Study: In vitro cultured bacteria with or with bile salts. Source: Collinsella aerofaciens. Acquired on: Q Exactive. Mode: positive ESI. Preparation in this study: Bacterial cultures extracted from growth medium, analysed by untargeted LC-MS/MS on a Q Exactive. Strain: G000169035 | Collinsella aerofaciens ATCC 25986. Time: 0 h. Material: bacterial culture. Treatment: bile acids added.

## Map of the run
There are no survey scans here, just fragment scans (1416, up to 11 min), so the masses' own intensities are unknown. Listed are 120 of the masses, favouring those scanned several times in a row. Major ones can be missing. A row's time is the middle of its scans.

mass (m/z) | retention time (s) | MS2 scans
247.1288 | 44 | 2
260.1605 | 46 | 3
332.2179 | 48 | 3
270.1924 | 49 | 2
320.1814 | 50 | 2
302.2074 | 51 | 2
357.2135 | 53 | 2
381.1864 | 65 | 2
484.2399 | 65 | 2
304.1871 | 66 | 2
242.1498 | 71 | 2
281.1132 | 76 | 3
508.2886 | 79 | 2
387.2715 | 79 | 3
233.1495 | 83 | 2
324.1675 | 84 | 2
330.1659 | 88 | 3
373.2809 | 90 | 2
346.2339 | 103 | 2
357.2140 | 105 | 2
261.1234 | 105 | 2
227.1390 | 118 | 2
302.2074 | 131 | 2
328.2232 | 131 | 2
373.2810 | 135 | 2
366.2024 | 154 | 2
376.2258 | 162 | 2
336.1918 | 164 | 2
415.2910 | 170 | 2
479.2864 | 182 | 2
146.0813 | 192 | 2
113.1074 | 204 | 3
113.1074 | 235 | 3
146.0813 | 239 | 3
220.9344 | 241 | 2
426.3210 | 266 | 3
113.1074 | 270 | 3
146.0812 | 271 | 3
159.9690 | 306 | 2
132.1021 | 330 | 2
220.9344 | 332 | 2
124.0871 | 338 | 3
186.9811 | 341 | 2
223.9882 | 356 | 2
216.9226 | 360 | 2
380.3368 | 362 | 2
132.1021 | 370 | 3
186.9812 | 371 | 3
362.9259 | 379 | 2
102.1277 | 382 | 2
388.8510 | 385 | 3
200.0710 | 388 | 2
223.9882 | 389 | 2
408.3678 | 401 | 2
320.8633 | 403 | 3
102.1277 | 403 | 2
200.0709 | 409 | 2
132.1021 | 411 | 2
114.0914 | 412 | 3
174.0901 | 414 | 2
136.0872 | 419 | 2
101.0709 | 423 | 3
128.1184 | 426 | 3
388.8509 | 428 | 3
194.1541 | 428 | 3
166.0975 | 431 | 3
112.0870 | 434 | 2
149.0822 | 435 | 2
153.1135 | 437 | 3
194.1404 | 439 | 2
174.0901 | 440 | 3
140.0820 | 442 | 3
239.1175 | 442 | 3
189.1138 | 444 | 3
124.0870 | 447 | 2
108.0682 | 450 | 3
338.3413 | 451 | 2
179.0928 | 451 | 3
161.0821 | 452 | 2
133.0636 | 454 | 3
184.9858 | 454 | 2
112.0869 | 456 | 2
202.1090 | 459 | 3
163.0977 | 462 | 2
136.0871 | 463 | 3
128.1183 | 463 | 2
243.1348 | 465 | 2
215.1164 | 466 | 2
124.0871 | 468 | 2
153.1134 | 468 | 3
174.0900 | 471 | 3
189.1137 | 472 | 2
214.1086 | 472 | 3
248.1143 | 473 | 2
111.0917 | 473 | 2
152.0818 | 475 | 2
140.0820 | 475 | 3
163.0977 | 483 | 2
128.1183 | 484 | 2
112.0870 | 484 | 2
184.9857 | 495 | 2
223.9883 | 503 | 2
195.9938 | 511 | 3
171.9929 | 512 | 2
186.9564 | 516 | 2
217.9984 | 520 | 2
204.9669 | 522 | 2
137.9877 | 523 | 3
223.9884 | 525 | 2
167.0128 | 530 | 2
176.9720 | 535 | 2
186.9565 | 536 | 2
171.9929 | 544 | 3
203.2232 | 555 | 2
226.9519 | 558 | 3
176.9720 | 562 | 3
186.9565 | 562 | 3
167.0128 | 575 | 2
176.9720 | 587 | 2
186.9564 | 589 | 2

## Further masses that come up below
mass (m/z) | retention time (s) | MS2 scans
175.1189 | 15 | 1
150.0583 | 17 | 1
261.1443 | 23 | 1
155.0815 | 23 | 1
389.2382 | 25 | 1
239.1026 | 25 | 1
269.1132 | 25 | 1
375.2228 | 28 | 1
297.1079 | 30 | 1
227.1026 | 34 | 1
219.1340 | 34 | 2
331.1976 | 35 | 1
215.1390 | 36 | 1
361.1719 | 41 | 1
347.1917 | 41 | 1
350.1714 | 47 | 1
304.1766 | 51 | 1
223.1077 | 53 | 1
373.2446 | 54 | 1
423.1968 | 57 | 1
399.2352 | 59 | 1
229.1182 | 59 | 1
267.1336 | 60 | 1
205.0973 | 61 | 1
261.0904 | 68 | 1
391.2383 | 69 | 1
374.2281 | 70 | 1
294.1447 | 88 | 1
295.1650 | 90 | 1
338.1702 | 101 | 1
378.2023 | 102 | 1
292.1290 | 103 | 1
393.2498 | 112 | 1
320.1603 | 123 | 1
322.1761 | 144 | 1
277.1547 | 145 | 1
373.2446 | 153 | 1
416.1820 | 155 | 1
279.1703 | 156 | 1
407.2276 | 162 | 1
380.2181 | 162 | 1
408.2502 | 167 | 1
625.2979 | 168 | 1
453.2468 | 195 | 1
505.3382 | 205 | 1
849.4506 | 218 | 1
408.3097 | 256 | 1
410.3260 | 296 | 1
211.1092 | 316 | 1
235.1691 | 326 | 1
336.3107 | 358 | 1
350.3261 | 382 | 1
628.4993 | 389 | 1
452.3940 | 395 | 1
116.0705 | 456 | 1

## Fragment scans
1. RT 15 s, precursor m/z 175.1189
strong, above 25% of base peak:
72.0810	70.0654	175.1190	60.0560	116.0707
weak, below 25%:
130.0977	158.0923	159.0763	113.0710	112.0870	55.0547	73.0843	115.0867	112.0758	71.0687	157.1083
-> [M+H]+ of C6H14N4O2. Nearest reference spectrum Arginine, N=C(N)NCCCC(N)C(=O)O; the fit is partial, so an isomer is as likely.
Peaks: 70.0654 C4H8N+; 72.0810 C4H10N+; 112.0870 C5H10N3+; 113.0710 C5H9N2O+; 115.0867 C5H11N2O+; 116.0707 C5H10NO2+; 130.0977 C5H12N3O+; 157.1083 C6H13N4O+; 158.0923 C6H12N3O2+; 175.1190 C6H15N4O2+ precursor

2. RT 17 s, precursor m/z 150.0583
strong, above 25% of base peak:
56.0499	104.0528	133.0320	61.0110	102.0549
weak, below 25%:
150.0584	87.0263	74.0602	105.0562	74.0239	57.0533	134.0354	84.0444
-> C5H11NO2S, seen as [M+H]+. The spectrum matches Methionine, CSCCC(N)C(=O)O (MSI level 2). No standard was run, so an isomer is possible.
Peaks: 56.0499 C3H6N+; 61.0110 C2H5S+; 74.0239 C2H4NO2+; 74.0602 C3H8NO+; 84.0444 C4H6NO+; 87.0263 C4H7S+; 102.0549 C4H8NO2+; 104.0528 C4H10NS+; 133.0320 C5H9O2S+; 150.0584 C5H12NO2S+ precursor

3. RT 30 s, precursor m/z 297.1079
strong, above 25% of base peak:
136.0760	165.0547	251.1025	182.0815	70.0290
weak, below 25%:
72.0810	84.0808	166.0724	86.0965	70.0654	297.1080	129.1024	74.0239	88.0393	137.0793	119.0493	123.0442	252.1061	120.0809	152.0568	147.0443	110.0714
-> [M+H]+ of C13H16N2O6; best candidate, uncertain: NC(CC(=O)NC(Cc1ccc(O)cc1)C(=O)O)C(=O)O.
Possible structures for C13H16N2O6 [M+H]+ (probability): 0.61 NC(CC(=O)NC(Cc1ccc(O)cc1)C(=O)O)C(=O)O; 0.09 Aspartyltyrosine, NC(CC(=O)O)C(=O)NC(Cc1ccc(O)cc1)C(=O)O; 0.30 none of these
Peaks: 70.0290 C3H4NO+; 70.0654 C4H8N+; 72.0810 C4H10N+; 74.0239 C2H4NO2+; 84.0808 C5H10N+; 86.0965 C5H12N+; 88.0393 C3H6NO2+; 119.0493 C8H7O+; 120.0809 C8H10N+; 123.0442 C7H7O2+; 129.1024 C6H13N2O+; 136.0760 C8H10NO+; 147.0443 C9H7O2+; 165.0547 C9H9O3+; 182.0815 C9H12NO3+; 251.1025 C12H15N2O4+; 297.1080 C13H17N2O6+ precursor

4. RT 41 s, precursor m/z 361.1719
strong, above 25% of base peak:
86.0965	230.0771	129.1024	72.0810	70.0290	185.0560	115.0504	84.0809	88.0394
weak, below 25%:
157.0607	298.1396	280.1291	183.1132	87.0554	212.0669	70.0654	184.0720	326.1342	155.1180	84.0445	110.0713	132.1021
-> Tentatively Leu-Asn-Asp, CC(C)CC(N)C(=O)NC(CC(N)=O)C(=O)NC(CC(=O)O)C(=O)O or a related isomer (C14H24N4O7, [M+H]+).
Peaks: 70.0290 C3H4NO+; 70.0654 C4H8N+; 72.0810 C4H10N+; 84.0445 C4H6NO+; 84.0809 C5H10N+; 86.0965 C5H12N+; 87.0554 C3H7N2O+; 88.0394 C3H6NO2+; 110.0713 C5H8N3+; 115.0504 C4H7N2O2+; 129.1024 C6H13N2O+; 132.1021 C6H14NO2+; 155.1180 C8H15N2O+; 157.0607 C6H9N2O3+; 183.1132 C9H15N2O2+; 185.0560 C7H9N2O4+; 212.0669 C8H10N3O4+; 230.0771 C8H12N3O5+; 280.1291 C13H18N3O4+; 298.1396 C13H20N3O5+; 326.1342 C14H20N3O6+

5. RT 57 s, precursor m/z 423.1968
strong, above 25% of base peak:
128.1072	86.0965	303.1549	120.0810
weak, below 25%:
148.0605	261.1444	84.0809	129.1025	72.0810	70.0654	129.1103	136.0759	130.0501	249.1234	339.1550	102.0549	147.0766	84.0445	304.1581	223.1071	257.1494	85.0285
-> Tentatively N-Fructosyl isoleucylglutamate, CCC(C)C(NCC1(O)OCC(O)C(O)C1O)C(=O)NC(CCC(=O)O)C(=O)O or a related isomer (C17H30N2O10, [M+H]+).
Possible structures for C17H30N2O10 [M+H]+ (probability): 0.17 N-Fructosyl isoleucylglutamate, CCC(C)C(NCC1(O)OCC(O)C(O)C1O)C(=O)NC(CCC(=O)O)C(=O)O; 0.83 none of these
Peaks: 70.0654 C4H8N+; 72.0810 C4H10N+; 84.0445 C4H6NO+; 84.0809 C5H10N+; 85.0285 C4H5O2+; 86.0965 C5H12N+; 102.0549 C4H8NO2+; 120.0810 C8H10N+; 128.1072 C7H14NO+; 129.1025 C6H13N2O+; 130.0501 C5H8NO3+; 136.0759 C8H10NO+; 147.0766 C5H11N2O3+; 148.0605 C5H10NO4+; 223.1071 C11H15N2O3+; 257.1494 C12H21N2O4+; 261.1444 C11H21N2O5+; 303.1549 C13H23N2O6+; 339.1550 C16H23N2O6+

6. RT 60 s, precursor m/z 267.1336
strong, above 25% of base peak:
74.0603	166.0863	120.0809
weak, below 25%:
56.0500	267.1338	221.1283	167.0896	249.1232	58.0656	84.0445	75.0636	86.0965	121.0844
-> [M+H]+, C13H18N2O4, CC(O)C(N)C(=O)NC(Cc1ccccc1)C(=O)O, H-Thr-Phe-OH [level 2] Stereochemistry is not determined.
Peaks: 56.0500 C3H6N+; 58.0656 C3H8N+; 74.0603 C3H8NO+; 84.0445 C4H6NO+; 86.0965 C5H12N+; 120.0809 C8H10N+ phenylalanine immonium; 166.0863 C9H12NO2+; 221.1283 C12H17N2O2+; 249.1232 C13H17N2O3+; 267.1338 C13H19N2O4+ precursor

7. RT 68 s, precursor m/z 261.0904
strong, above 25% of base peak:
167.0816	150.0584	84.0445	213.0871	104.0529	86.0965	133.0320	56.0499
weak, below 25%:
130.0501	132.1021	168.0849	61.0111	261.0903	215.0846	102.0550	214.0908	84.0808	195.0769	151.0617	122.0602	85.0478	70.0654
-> C10H16N2O4S, seen as [M+H]+. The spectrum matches PyroGlu-Met, CSCCC(NC(=O)C1CCC(=O)N1)C(=O)O (MSI level 2).
Peaks: 84.0445 C4H6NO+; 84.0808 C5H10N+; 86.0965 C5H12N+; 102.0550 C4H8NO2+; 104.0529 C4H10NS+; 122.0602 C7H8NO+; 130.0501 C5H8NO3+; 132.1021 C6H14NO2+; 133.0320 C5H9O2S+; 150.0584 C5H12NO2S+; 167.0816 C8H11N2O2+; 195.0769 C9H11N2O3+; 213.0871 C9H13N2O4+; 215.0846 C9H15N2O2S+; 261.0903 C10H17N2O4S+ precursor

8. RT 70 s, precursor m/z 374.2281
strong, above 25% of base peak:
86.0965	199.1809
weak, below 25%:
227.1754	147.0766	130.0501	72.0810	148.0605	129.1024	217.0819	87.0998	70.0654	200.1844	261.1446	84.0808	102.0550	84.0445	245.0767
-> Tentatively Ile-Ile-Glu, CCC(C)C(N)C(=O)NC(C(=O)NC(CCC(=O)O)C(=O)O)C(C)CC or a related isomer (C17H31N3O6, [M+H]+).
Possible structures for C17H31N3O6 [M+H]+ (probability): 0.16 Ile-Ile-Glu, CCC(C)C(N)C(=O)NC(C(=O)NC(CCC(=O)O)C(=O)O)C(C)CC; 0.10 Leu-Leu-Glu, CC(C)CC(N)C(=O)NC(CC(C)C)C(=O)NC(CCC(=O)O)C(=O)O; 0.07 Ile-Leu-Glu, CCC(C)C(N)C(=O)NC(CC(C)C)C(=O)NC(CCC(=O)O)C(=O)O; 0.05 Leu-Ile-Glu, CCC(C)C(NC(=O)C(N)CC(C)C)C(=O)NC(CCC(=O)O)C(=O)O; 0.62 none of these
Peaks: 70.0654 C4H8N+; 72.0810 C4H10N+; 84.0445 C4H6NO+; 84.0808 C5H10N+; 86.0965 C5H12N+; 102.0550 C4H8NO2+; 129.1024 C6H13N2O+; 130.0501 C5H8NO3+; 147.0766 C5H11N2O3+; 148.0605 C5H10NO4+; 199.1809 C11H23N2O+; 217.0819 C8H13N2O5+; 227.1754 C12H23N2O2+; 261.1446 C11H21N2O5+

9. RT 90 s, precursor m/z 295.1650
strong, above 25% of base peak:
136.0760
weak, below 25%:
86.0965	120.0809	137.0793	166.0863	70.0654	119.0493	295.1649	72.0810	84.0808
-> [M+H]+ of H-Tyr-Leu-OH (C15H22N2O4); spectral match. CC(C)CC(NC(=O)C(N)Cc1ccc(O)cc1)C(=O)O A positional isomer or stereoisomer could give the same spectrum.
Peaks: 70.0654 C4H8N+; 72.0810 C4H10N+; 84.0808 C5H10N+; 86.0965 C5H12N+; 119.0493 C8H7O+; 120.0809 C8H10N+; 136.0760 C8H10NO+; 166.0863 C9H12NO2+; 295.1649 C15H23N2O4+ precursor

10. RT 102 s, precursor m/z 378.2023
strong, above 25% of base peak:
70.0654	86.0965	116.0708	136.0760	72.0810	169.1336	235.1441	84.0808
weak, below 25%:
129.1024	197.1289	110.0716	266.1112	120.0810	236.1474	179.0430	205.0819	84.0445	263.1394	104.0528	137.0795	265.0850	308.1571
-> Tentatively Val-Tyr-Pro, CC(C)C(N)C(=O)NC(Cc1ccc(O)cc1)C(=O)N1CCCC1C(=O)O or a related isomer (C19H27N3O5, [M+H]+).
Possible structures for C19H27N3O5 [M+H]+ (probability): 0.25 Val-Tyr-Pro, CC(C)C(N)C(=O)NC(Cc1ccc(O)cc1)C(=O)N1CCCC1C(=O)O; 0.21 Tyr-Val-Pro, CC(C)C(NC(=O)C(N)Cc1ccc(O)cc1)C(=O)N1CCCC1C(=O)O; 0.54 none of these
Peaks: 70.0654 C4H8N+; 72.0810 C4H10N+; 84.0445 C4H6NO+; 84.0808 C5H10N+; 86.0965 C5H12N+; 110.0716 C5H8N3+; 116.0708 C5H10NO2+; 120.0810 C8H10N+; 129.1024 C6H13N2O+; 136.0760 C8H10NO+; 169.1336 C9H17N2O+; 197.1289 C10H17N2O2+; 205.0819 C7H13N2O5+; 235.1441 C13H19N2O2+; 263.1394 C14H19N2O3+

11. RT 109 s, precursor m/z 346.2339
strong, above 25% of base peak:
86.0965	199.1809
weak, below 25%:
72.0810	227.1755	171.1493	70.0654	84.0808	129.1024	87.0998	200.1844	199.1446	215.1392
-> Tentatively Leu-Leu-Thr, CC(C)CC(N)C(=O)NC(CC(C)C)C(=O)NC(C(=O)O)C(C)O or a related isomer (C16H31N3O5, [M+H]+).
Peaks: 70.0654 C4H8N+; 72.0810 C4H10N+; 84.0808 C5H10N+; 86.0965 C5H12N+; 129.1024 C6H13N2O+; 171.1493 C9H19N2O+; 199.1446 C10H19N2O2+; 199.1809 C11H23N2O+; 227.1755 C12H23N2O2+

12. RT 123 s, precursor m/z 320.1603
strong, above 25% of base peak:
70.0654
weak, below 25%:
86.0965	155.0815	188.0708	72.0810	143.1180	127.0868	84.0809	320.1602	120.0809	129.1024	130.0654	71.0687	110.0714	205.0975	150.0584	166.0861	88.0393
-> Tentatively Pro-Gly-Phe, O=C(CNC(=O)C1CCCN1)NC(Cc1ccccc1)C(=O)O or a related isomer (C16H21N3O4, [M+H]+).
Peaks: 70.0654 C4H8N+; 72.0810 C4H10N+; 84.0809 C5H10N+; 86.0965 C5H12N+; 110.0714 C5H8N3+; 120.0809 C8H10N+; 127.0868 C6H11N2O+; 129.1024 C6H13N2O+; 130.0654 C9H8N+; 143.1180 C7H15N2O+; 155.0815 C7H11N2O2+; 188.0708 C11H10NO2+; 205.0975 C11H13N2O2+; 320.1602 C16H22N3O4+ precursor

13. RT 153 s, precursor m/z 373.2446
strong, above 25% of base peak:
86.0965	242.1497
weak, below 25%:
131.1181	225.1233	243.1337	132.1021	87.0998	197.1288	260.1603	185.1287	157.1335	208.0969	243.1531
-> Tentatively Gln-Leu-Ile, CCC(C)C(NC(=O)C(CC(C)C)NC(=O)C(N)CCC(N)=O)C(=O)O or a related isomer (C17H32N4O5, [M+H]+).
Peaks: 86.0965 C5H12N+; 131.1181 C6H15N2O+; 132.1021 C6H14NO2+; 197.1288 C10H17N2O2+; 225.1233 C11H17N2O3+; 242.1497 C11H20N3O3+; 243.1337 C11H19N2O4+; 260.1603 C11H22N3O4+

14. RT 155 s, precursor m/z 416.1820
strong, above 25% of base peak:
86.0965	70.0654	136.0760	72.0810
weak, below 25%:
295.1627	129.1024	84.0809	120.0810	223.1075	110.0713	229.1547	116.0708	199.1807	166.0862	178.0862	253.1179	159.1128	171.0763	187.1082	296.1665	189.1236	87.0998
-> Tentatively Tyr-Ser-Phe, NC(Cc1ccc(O)cc1)C(=O)NC(CO)C(=O)NC(Cc1ccccc1)C(=O)O or a related isomer (C21H25N3O6, [M+H]+).
Possible structures for C21H25N3O6 [M+H]+ (probability): 0.23 Tyr-Ser-Phe, NC(Cc1ccc(O)cc1)C(=O)NC(CO)C(=O)NC(Cc1ccccc1)C(=O)O; 0.05 Ser-Tyr-Phe, NC(CO)C(=O)NC(Cc1ccc(O)cc1)C(=O)NC(Cc1ccccc1)C(=O)O; 0.72 none of these
Peaks: 70.0654 C4H8N+; 72.0810 C4H10N+; 84.0809 C5H10N+; 86.0965 C5H12N+; 110.0713 C5H8N3+; 116.0708 C5H10NO2+; 120.0810 C8H10N+; 129.1024 C6H13N2O+; 136.0760 C8H10NO+; 159.1128 C7H15N2O2+; 166.0862 C9H12NO2+; 171.0763 C7H11N2O3+; 178.0862 C10H12NO2+; 187.1082 C8H15N2O3+; 189.1236 C8H17N2O3+; 223.1075 C11H15N2O3+; 229.1547 C11H21N2O3+; 253.1179 C12H17N2O4+

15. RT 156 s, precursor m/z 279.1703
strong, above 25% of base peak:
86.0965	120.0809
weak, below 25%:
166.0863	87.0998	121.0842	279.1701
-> Tentatively H-Leu-Phe-OH, CC(C)CC(N)C(=O)NC(Cc1ccccc1)C(=O)O or a related isomer (C15H22N2O3, [M+H]+).
Peaks: 86.0965 C5H12N+; 120.0809 C8H10N+; 166.0863 C9H12NO2+; 279.1701 C15H23N2O3+ precursor

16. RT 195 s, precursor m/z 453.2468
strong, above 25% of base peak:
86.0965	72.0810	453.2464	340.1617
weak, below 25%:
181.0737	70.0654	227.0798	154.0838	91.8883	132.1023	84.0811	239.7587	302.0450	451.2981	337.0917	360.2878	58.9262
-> Tentatively CCC(C)C(N)C(=O)NC(Cc1c[nH]c2ccccc12)C(=O)NC(CC(C)C)C(=O)O or a related isomer (C23H34N4O4, [M+Na]+). Likely class: Polypeptides. This ion alone may not settle the call.
Peaks: 70.0654 C4H8N+; 72.0810 C4H10N+; 84.0811 C5H10N+; 86.0965 C5H12N+; 132.1023 C6H14NO2+; 154.0838 C6H13NNaO2+; 181.0737 C10H10N2Na+; 227.0798 C11H12N2NaO2+; 453.2464 C23H34N4NaO4+ precursor

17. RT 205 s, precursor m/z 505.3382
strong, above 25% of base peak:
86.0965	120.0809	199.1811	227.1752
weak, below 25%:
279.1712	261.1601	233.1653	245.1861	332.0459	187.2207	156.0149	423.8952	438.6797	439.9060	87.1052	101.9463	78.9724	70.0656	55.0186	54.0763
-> Tentatively CC(C)CC(N)C(=O)NC(CC(C)C)C(=O)NC(CC(C)C)C(=O)NC(Cc1ccccc1)C(=O)O or a related isomer (C27H44N4O5, [M+H]+). Likely class: Polypeptides.
Possible structures for C27H44N4O5 [M+H]+ (probability): 0.15 CC(C)CC(N)C(=O)NC(CC(C)C)C(=O)NC(CC(C)C)C(=O)NC(Cc1ccccc1)C(=O)O; 0.06 CCC(C)C(N)C(=O)NC(C(=O)NC(C(=O)NC(Cc1ccccc1)C(=O)O)C(C)CC)C(C)CC; 0.79 none of these
Peaks: 55.0186 C3H3O+; 70.0656 C4H8N+; 86.0965 C5H12N+; 120.0809 C8H10N+; 199.1811 C11H23N2O+; 227.1752 C12H23N2O2+; 233.1653 C14H21N2O+; 245.1861 C12H25N2O3+; 261.1601 C15H21N2O2+; 279.1712 C15H23N2O3+

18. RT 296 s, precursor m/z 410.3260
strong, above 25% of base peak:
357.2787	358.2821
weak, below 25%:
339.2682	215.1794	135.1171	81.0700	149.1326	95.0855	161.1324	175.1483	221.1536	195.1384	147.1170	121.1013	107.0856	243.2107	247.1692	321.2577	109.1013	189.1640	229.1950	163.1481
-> Level 2: Deoxycholic acid | C24H40O4 | [M+NH4]+ | CC(CCC(=O)O)C1CCC2C3CCC4CC(O)CCC4(C)C3CC(O)C12C Alternative with the same formula: ChenoDeoxyCholic acid (CC(CCC(=O)O)C1CCC2C3C(O)CC4CC(O)CCC4(C)C3CCC12C).
Peaks: 81.0700 C6H9+; 95.0855 C7H11+; 107.0856 C8H11+; 109.1013 C8H13+; 121.1013 C9H13+; 135.1171 C10H15+; 147.1170 C11H15+; 149.1326 C11H17+; 161.1324 C12H17+; 163.1481 C12H19+; 175.1483 C13H19+; 189.1640 C14H21+; 195.1384 C12H19O2+; 215.1794 C16H23+; 221.1536 C14H21O2+; 321.2577 C24H33+; 339.2682 C24H35O+; 357.2787 C24H37O2+

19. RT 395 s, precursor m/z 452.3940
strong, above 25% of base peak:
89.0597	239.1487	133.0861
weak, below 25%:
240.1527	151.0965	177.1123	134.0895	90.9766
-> Likely CCCCCCCCCCCCCCOCCOCCOCCOCCOCCO or a close isomer (C24H50O6, [M+NH4]+).
Peaks: 151.0965 C6H15O4+; 239.1487 C10H23O6+

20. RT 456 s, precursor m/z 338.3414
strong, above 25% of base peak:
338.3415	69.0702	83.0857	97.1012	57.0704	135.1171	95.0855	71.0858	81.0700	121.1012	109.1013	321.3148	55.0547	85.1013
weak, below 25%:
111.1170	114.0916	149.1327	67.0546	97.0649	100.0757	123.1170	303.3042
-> FA 22:1 amide, C22H43NO, [M+H]+ (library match).
Peaks: 55.0547 C4H7+; 57.0704 C4H9+; 67.0546 C5H7+; 69.0702 C5H9+; 71.0858 C5H11+; 81.0700 C6H9+; 83.0857 C6H11+; 85.1013 C6H13+; 95.0855 C7H11+; 97.0649 C6H9O+; 97.1012 C7H13+; 100.0757 C5H10NO+; 109.1013 C8H13+; 111.1170 C8H15+; 114.0916 C6H12NO+; 121.1012 C9H13+; 123.1170 C9H15+; 135.1171 C10H15+; 149.1327 C11H17+; 303.3042 C22H39+; 321.3148 C22H41O+; 338.3415 C22H44NO+ precursor

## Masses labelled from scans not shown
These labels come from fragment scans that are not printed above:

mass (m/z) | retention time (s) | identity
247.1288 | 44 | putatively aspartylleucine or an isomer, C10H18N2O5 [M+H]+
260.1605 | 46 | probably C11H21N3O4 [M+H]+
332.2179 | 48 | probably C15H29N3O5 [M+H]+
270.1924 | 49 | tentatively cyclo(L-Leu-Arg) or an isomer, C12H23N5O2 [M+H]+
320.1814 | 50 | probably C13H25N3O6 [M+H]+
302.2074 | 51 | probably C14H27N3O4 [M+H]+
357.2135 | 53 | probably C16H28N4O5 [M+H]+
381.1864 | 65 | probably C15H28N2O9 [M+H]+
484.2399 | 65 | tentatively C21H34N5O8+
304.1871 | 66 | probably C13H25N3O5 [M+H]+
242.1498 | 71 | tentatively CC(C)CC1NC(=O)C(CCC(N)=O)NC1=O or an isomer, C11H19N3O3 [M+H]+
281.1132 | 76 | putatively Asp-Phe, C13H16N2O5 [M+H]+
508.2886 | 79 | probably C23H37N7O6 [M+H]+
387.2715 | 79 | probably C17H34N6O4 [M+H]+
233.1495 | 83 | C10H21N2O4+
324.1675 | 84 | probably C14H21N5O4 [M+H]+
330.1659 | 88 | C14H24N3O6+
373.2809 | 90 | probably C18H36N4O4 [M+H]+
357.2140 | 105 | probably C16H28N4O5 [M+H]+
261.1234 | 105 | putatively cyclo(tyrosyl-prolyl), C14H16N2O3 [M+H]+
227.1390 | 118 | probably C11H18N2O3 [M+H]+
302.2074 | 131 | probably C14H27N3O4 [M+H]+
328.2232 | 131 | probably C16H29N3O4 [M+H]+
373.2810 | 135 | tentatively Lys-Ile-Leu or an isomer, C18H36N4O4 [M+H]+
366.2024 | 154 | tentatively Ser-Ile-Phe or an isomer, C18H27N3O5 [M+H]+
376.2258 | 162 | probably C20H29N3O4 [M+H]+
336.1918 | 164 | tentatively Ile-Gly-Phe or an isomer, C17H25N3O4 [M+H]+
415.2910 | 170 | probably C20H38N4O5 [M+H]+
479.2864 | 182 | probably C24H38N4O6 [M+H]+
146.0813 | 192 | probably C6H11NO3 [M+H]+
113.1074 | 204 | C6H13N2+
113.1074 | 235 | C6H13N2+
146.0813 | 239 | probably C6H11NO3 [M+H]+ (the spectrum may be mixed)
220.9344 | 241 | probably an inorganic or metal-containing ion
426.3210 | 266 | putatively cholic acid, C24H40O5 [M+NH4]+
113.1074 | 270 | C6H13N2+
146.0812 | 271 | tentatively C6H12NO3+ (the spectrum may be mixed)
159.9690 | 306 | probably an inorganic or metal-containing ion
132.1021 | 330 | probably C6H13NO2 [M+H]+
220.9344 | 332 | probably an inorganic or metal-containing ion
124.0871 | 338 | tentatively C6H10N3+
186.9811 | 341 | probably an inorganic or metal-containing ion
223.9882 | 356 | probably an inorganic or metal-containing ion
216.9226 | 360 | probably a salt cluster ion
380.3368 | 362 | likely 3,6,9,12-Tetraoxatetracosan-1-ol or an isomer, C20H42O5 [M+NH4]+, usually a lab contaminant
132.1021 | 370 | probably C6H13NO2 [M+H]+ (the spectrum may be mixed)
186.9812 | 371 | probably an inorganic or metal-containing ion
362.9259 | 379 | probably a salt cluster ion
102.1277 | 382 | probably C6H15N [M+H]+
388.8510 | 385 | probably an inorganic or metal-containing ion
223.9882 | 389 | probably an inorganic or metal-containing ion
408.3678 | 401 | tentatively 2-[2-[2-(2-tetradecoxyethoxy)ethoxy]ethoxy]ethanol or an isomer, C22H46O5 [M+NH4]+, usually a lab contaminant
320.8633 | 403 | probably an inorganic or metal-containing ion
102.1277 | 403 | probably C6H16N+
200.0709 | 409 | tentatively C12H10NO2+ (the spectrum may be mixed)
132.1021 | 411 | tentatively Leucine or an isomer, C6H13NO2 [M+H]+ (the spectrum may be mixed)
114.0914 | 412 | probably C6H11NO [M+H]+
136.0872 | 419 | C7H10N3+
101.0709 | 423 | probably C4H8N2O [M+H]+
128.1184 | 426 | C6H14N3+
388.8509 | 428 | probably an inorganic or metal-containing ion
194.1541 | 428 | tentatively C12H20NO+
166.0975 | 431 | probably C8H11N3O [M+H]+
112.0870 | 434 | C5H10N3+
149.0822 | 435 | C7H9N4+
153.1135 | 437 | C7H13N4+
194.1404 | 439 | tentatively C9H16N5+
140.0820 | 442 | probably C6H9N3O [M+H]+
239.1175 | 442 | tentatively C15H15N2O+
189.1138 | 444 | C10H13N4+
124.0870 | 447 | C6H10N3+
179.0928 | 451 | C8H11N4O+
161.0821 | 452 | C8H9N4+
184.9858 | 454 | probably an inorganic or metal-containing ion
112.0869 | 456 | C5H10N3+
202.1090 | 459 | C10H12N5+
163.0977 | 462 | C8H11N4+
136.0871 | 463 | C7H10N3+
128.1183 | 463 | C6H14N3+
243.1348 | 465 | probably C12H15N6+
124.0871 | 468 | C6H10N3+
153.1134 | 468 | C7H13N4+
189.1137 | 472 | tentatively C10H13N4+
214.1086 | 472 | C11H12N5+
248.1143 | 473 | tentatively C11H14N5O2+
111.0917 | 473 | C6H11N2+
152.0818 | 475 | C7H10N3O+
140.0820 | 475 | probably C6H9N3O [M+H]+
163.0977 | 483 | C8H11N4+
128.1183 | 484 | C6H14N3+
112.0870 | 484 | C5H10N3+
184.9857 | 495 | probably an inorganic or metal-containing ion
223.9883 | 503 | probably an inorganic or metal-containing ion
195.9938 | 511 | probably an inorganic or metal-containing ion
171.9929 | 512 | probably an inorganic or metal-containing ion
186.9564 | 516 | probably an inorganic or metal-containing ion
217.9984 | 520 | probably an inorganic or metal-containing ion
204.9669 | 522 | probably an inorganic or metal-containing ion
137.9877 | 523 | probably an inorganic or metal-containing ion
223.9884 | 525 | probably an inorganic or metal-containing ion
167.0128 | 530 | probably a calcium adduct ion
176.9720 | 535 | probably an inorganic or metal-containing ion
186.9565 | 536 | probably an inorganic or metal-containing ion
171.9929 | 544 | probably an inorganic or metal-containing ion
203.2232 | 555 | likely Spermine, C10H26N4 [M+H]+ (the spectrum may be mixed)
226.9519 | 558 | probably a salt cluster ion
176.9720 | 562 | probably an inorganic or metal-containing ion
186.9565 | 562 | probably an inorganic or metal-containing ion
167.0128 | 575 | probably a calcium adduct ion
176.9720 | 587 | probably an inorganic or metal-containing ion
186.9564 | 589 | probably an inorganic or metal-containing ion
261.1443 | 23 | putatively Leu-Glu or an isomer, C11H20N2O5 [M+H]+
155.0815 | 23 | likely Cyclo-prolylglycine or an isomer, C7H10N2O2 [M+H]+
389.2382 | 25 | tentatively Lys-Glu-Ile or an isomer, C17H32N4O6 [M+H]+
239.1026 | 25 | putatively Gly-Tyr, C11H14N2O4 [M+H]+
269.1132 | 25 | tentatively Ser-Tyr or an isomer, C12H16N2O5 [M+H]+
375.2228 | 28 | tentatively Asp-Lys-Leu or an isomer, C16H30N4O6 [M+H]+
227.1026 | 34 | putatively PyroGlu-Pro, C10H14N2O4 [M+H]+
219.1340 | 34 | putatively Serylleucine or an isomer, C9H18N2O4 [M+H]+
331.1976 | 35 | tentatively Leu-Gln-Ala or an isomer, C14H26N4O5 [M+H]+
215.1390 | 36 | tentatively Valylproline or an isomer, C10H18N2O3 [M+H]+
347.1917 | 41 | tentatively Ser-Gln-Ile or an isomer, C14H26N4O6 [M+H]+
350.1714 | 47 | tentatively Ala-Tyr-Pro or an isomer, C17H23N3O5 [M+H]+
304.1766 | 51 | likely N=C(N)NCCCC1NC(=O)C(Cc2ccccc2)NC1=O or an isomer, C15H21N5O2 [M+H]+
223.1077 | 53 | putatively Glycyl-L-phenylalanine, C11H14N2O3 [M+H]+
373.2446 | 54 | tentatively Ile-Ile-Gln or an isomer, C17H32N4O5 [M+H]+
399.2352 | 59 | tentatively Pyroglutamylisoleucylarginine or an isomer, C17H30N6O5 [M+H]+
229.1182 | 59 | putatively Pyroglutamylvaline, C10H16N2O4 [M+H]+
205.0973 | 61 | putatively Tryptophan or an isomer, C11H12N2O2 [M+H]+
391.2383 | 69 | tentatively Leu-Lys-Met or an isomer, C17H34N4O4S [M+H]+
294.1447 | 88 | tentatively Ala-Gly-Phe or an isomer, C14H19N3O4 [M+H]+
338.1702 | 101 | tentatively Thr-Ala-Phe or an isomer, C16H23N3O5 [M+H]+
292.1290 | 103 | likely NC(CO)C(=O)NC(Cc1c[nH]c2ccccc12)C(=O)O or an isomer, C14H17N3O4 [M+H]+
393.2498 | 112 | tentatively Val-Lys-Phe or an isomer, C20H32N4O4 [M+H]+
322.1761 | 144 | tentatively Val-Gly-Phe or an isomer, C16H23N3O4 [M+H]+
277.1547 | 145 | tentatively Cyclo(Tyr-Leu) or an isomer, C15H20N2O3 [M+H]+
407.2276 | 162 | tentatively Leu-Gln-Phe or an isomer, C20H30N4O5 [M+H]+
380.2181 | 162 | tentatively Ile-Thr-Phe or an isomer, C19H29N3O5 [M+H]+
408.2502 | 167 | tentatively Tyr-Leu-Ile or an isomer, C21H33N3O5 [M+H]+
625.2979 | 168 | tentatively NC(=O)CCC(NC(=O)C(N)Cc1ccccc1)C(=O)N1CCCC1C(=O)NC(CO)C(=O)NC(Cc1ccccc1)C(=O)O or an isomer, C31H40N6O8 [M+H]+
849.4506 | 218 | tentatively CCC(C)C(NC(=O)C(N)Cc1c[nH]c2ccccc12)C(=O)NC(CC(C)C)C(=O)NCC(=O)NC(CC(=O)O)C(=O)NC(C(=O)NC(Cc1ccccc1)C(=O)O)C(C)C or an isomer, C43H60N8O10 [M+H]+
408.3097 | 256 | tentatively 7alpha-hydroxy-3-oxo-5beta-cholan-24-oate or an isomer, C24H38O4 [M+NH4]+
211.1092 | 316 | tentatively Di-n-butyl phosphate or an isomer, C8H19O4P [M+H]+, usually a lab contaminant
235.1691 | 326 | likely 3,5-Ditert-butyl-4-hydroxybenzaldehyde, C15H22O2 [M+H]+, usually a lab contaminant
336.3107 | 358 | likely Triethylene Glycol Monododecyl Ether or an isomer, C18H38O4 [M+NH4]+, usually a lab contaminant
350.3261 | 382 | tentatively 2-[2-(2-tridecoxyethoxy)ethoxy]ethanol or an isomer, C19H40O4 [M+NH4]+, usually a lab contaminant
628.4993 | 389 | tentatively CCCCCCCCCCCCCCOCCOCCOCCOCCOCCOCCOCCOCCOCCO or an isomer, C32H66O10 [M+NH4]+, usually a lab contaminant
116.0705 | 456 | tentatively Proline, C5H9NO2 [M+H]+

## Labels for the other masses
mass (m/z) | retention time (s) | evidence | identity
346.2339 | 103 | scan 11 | tentatively Leu-Leu-Thr or an isomer, C16H31N3O5 [M+H]+
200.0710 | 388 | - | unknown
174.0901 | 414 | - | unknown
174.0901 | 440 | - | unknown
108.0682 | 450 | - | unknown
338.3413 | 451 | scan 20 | putatively FA 22:1 amide, C22H43NO [M+H]+, usually a lab contaminant
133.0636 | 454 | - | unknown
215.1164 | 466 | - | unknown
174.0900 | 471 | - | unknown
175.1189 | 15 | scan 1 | tentatively Arginine or an isomer, C6H14N4O2 [M+H]+
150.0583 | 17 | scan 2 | putatively Methionine, C5H11NO2S [M+H]+
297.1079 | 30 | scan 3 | tentatively NC(CC(=O)NC(Cc1ccc(O)cc1)C(=O)O)C(=O)O, C13H16N2O6 [M+H]+
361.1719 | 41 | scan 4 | tentatively Leu-Asn-Asp or an isomer, C14H24N4O7 [M+H]+
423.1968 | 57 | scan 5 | tentatively N-Fructosyl isoleucylglutamate or an isomer, C17H30N2O10 [M+H]+
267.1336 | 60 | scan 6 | putatively H-Thr-Phe-OH, C13H18N2O4 [M+H]+
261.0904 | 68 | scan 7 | putatively PyroGlu-Met, C10H16N2O4S [M+H]+
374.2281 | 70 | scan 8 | tentatively Ile-Ile-Glu or an isomer, C17H31N3O6 [M+H]+
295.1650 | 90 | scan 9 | putatively H-Tyr-Leu-OH or an isomer, C15H22N2O4 [M+H]+
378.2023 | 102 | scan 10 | tentatively Val-Tyr-Pro or an isomer, C19H27N3O5 [M+H]+
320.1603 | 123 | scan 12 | tentatively Pro-Gly-Phe or an isomer, C16H21N3O4 [M+H]+
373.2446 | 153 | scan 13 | tentatively Gln-Leu-Ile or an isomer, C17H32N4O5 [M+H]+
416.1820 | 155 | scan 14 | tentatively Tyr-Ser-Phe or an isomer, C21H25N3O6 [M+H]+
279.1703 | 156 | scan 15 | tentatively H-Leu-Phe-OH or an isomer, C15H22N2O3 [M+H]+
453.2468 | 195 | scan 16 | tentatively CCC(C)C(N)C(=O)NC(Cc1c[nH]c2ccccc12)C(=O)NC(CC(C)C)C(=O)O or an isomer, C23H34N4O4 [M+Na]+
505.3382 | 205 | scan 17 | tentatively CC(C)CC(N)C(=O)NC(CC(C)C)C(=O)NC(CC(C)C)C(=O)NC(Cc1ccccc1)C(=O)O or an isomer, C27H44N4O5 [M+H]+
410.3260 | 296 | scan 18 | putatively Deoxycholic acid or an isomer, C24H40O4 [M+NH4]+
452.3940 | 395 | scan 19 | likely CCCCCCCCCCCCCCOCCOCCOCCOCCOCCO or an isomer, C24H50O6 [M+NH4]+, usually a lab contaminant

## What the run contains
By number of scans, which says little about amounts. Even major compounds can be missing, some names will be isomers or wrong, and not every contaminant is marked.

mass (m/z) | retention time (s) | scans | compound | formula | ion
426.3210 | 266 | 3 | putatively cholic acid | C24H40O5 | [M+NH4]+
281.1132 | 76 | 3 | putatively Asp-Phe | C13H16N2O5 | [M+H]+
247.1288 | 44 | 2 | putatively aspartylleucine or an isomer | C10H18N2O5 | [M+H]+
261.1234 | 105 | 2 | putatively cyclo(tyrosyl-prolyl) | C14H16N2O3 | [M+H]+
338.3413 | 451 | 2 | putatively FA 22:1 amide, usually a lab contaminant | C22H43NO | [M+H]+
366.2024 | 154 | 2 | tentatively Ser-Ile-Phe or an isomer | C18H27N3O5 | [M+H]+
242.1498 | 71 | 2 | tentatively CC(C)CC1NC(=O)C(CCC(N)=O)NC1=O or an isomer | C11H19N3O3 | [M+H]+
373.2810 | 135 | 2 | tentatively Lys-Ile-Leu or an isomer | C18H36N4O4 | [M+H]+
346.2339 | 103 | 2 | tentatively Leu-Leu-Thr or an isomer | C16H31N3O5 | [M+H]+
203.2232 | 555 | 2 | likely Spermine (the spectrum may be mixed) | C10H26N4 | [M+H]+
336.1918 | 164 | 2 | tentatively Ile-Gly-Phe or an isomer | C17H25N3O4 | [M+H]+
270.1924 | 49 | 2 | tentatively cyclo(L-Leu-Arg) or an isomer | C12H23N5O2 | [M+H]+
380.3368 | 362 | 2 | likely 3,6,9,12-Tetraoxatetracosan-1-ol or an isomer, usually a lab contaminant | C20H42O5 | [M+NH4]+
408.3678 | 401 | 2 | tentatively 2-[2-[2-(2-tetradecoxyethoxy)ethoxy]ethoxy]ethanol or an isomer, usually a lab contaminant | C22H46O5 | [M+NH4]+
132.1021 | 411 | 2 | tentatively Leucine or an isomer (the spectrum may be mixed) | C6H13NO2 | [M+H]+
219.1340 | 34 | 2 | putatively Serylleucine or an isomer | C9H18N2O4 | [M+H]+
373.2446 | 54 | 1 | tentatively Ile-Ile-Gln or an isomer | C17H32N4O5 | [M+H]+
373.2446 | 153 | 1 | tentatively Gln-Leu-Ile or an isomer | C17H32N4O5 | [M+H]+
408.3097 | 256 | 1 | tentatively 7alpha-hydroxy-3-oxo-5beta-cholan-24-oate or an isomer | C24H38O4 | [M+NH4]+
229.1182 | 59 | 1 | putatively Pyroglutamylvaline | C10H16N2O4 | [M+H]+
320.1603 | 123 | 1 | tentatively Pro-Gly-Phe or an isomer | C16H21N3O4 | [M+H]+
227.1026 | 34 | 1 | putatively PyroGlu-Pro | C10H14N2O4 | [M+H]+
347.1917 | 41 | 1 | tentatively Ser-Gln-Ile or an isomer | C14H26N4O6 | [M+H]+
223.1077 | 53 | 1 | putatively Glycyl-L-phenylalanine | C11H14N2O3 | [M+H]+
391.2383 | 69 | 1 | tentatively Leu-Lys-Met or an isomer | C17H34N4O4S | [M+H]+
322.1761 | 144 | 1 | tentatively Val-Gly-Phe or an isomer | C16H23N3O4 | [M+H]+
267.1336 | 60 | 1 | putatively H-Thr-Phe-OH | C13H18N2O4 | [M+H]+
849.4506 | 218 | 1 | tentatively CCC(C)C(NC(=O)C(N)Cc1c[nH]c2ccccc12)C(=O)NC(CC(C)C)C(=O)NCC(=O)NC(CC(=O)O)C(=O)NC(C(=O)NC(Cc1ccccc1)C(=O)O)C(C)C or an isomer | C43H60N8O10 | [M+H]+
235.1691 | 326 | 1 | likely 3,5-Ditert-butyl-4-hydroxybenzaldehyde, usually a lab contaminant | C15H22O2 | [M+H]+
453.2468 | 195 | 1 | tentatively CCC(C)C(N)C(=O)NC(Cc1c[nH]c2ccccc12)C(=O)NC(CC(C)C)C(=O)O or an isomer | C23H34N4O4 | [M+Na]+
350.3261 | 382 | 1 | tentatively 2-[2-(2-tridecoxyethoxy)ethoxy]ethanol or an isomer, usually a lab contaminant | C19H40O4 | [M+NH4]+
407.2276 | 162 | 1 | tentatively Leu-Gln-Phe or an isomer | C20H30N4O5 | [M+H]+
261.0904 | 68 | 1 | putatively PyroGlu-Met | C10H16N2O4S | [M+H]+
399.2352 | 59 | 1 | tentatively Pyroglutamylisoleucylarginine or an isomer | C17H30N6O5 | [M+H]+
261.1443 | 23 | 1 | putatively Leu-Glu or an isomer | C11H20N2O5 | [M+H]+
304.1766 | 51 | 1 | likely N=C(N)NCCCC1NC(=O)C(Cc2ccccc2)NC1=O or an isomer | C15H21N5O2 | [M+H]+
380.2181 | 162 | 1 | tentatively Ile-Thr-Phe or an isomer | C19H29N3O5 | [M+H]+
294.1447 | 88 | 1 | tentatively Ala-Gly-Phe or an isomer | C14H19N3O4 | [M+H]+
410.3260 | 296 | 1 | putatively Deoxycholic acid or an isomer | C24H40O4 | [M+NH4]+
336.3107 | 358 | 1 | likely Triethylene Glycol Monododecyl Ether or an isomer, usually a lab contaminant | C18H38O4 | [M+NH4]+
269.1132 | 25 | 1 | tentatively Ser-Tyr or an isomer | C12H16N2O5 | [M+H]+
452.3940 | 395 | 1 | likely CCCCCCCCCCCCCCOCCOCCOCCOCCOCCO or an isomer, usually a lab contaminant | C24H50O6 | [M+NH4]+
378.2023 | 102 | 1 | tentatively Val-Tyr-Pro or an isomer | C19H27N3O5 | [M+H]+
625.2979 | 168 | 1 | tentatively NC(=O)CCC(NC(=O)C(N)Cc1ccccc1)C(=O)N1CCCC1C(=O)NC(CO)C(=O)NC(Cc1ccccc1)C(=O)O or an isomer | C31H40N6O8 | [M+H]+
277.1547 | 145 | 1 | tentatively Cyclo(Tyr-Leu) or an isomer | C15H20N2O3 | [M+H]+
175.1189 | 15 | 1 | tentatively Arginine or an isomer | C6H14N4O2 | [M+H]+
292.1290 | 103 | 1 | likely NC(CO)C(=O)NC(Cc1c[nH]c2ccccc12)C(=O)O or an isomer | C14H17N3O4 | [M+H]+
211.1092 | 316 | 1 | tentatively Di-n-butyl phosphate or an isomer, usually a lab contaminant | C8H19O4P | [M+H]+
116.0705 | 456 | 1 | tentatively Proline | C5H9NO2 | [M+H]+
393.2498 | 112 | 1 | tentatively Val-Lys-Phe or an isomer | C20H32N4O4 | [M+H]+
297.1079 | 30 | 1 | tentatively NC(CC(=O)NC(Cc1ccc(O)cc1)C(=O)O)C(=O)O | C13H16N2O6 | [M+H]+
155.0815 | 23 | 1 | likely Cyclo-prolylglycine or an isomer | C7H10N2O2 | [M+H]+
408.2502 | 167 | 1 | tentatively Tyr-Leu-Ile or an isomer | C21H33N3O5 | [M+H]+
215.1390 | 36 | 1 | tentatively Valylproline or an isomer | C10H18N2O3 | [M+H]+
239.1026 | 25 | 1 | putatively Gly-Tyr | C11H14N2O4 | [M+H]+
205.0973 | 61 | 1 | putatively Tryptophan or an isomer | C11H12N2O2 | [M+H]+
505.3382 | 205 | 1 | tentatively CC(C)CC(N)C(=O)NC(CC(C)C)C(=O)NC(CC(C)C)C(=O)NC(Cc1ccccc1)C(=O)O or an isomer | C27H44N4O5 | [M+H]+
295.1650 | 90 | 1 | putatively H-Tyr-Leu-OH or an isomer | C15H22N2O4 | [M+H]+
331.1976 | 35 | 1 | tentatively Leu-Gln-Ala or an isomer | C14H26N4O5 | [M+H]+
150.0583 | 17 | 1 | putatively Methionine | C5H11NO2S | [M+H]+
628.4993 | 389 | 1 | tentatively CCCCCCCCCCCCCCOCCOCCOCCOCCOCCOCCOCCOCCOCCO or an isomer, usually a lab contaminant | C32H66O10 | [M+NH4]+
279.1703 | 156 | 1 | tentatively H-Leu-Phe-OH or an isomer | C15H22N2O3 | [M+H]+
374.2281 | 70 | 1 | tentatively Ile-Ile-Glu or an isomer | C17H31N3O6 | [M+H]+
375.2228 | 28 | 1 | tentatively Asp-Lys-Leu or an isomer | C16H30N4O6 | [M+H]+
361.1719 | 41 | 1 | tentatively Leu-Asn-Asp or an isomer | C14H24N4O7 | [M+H]+
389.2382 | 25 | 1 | tentatively Lys-Glu-Ile or an isomer | C17H32N4O6 | [M+H]+
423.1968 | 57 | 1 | tentatively N-Fructosyl isoleucylglutamate or an isomer | C17H30N2O10 | [M+H]+
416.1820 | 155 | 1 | tentatively Tyr-Ser-Phe or an isomer | C21H25N3O6 | [M+H]+
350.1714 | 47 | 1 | tentatively Ala-Tyr-Pro or an isomer | C17H23N3O5 | [M+H]+
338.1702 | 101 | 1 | tentatively Thr-Ala-Phe or an isomer | C16H23N3O5 | [M+H]+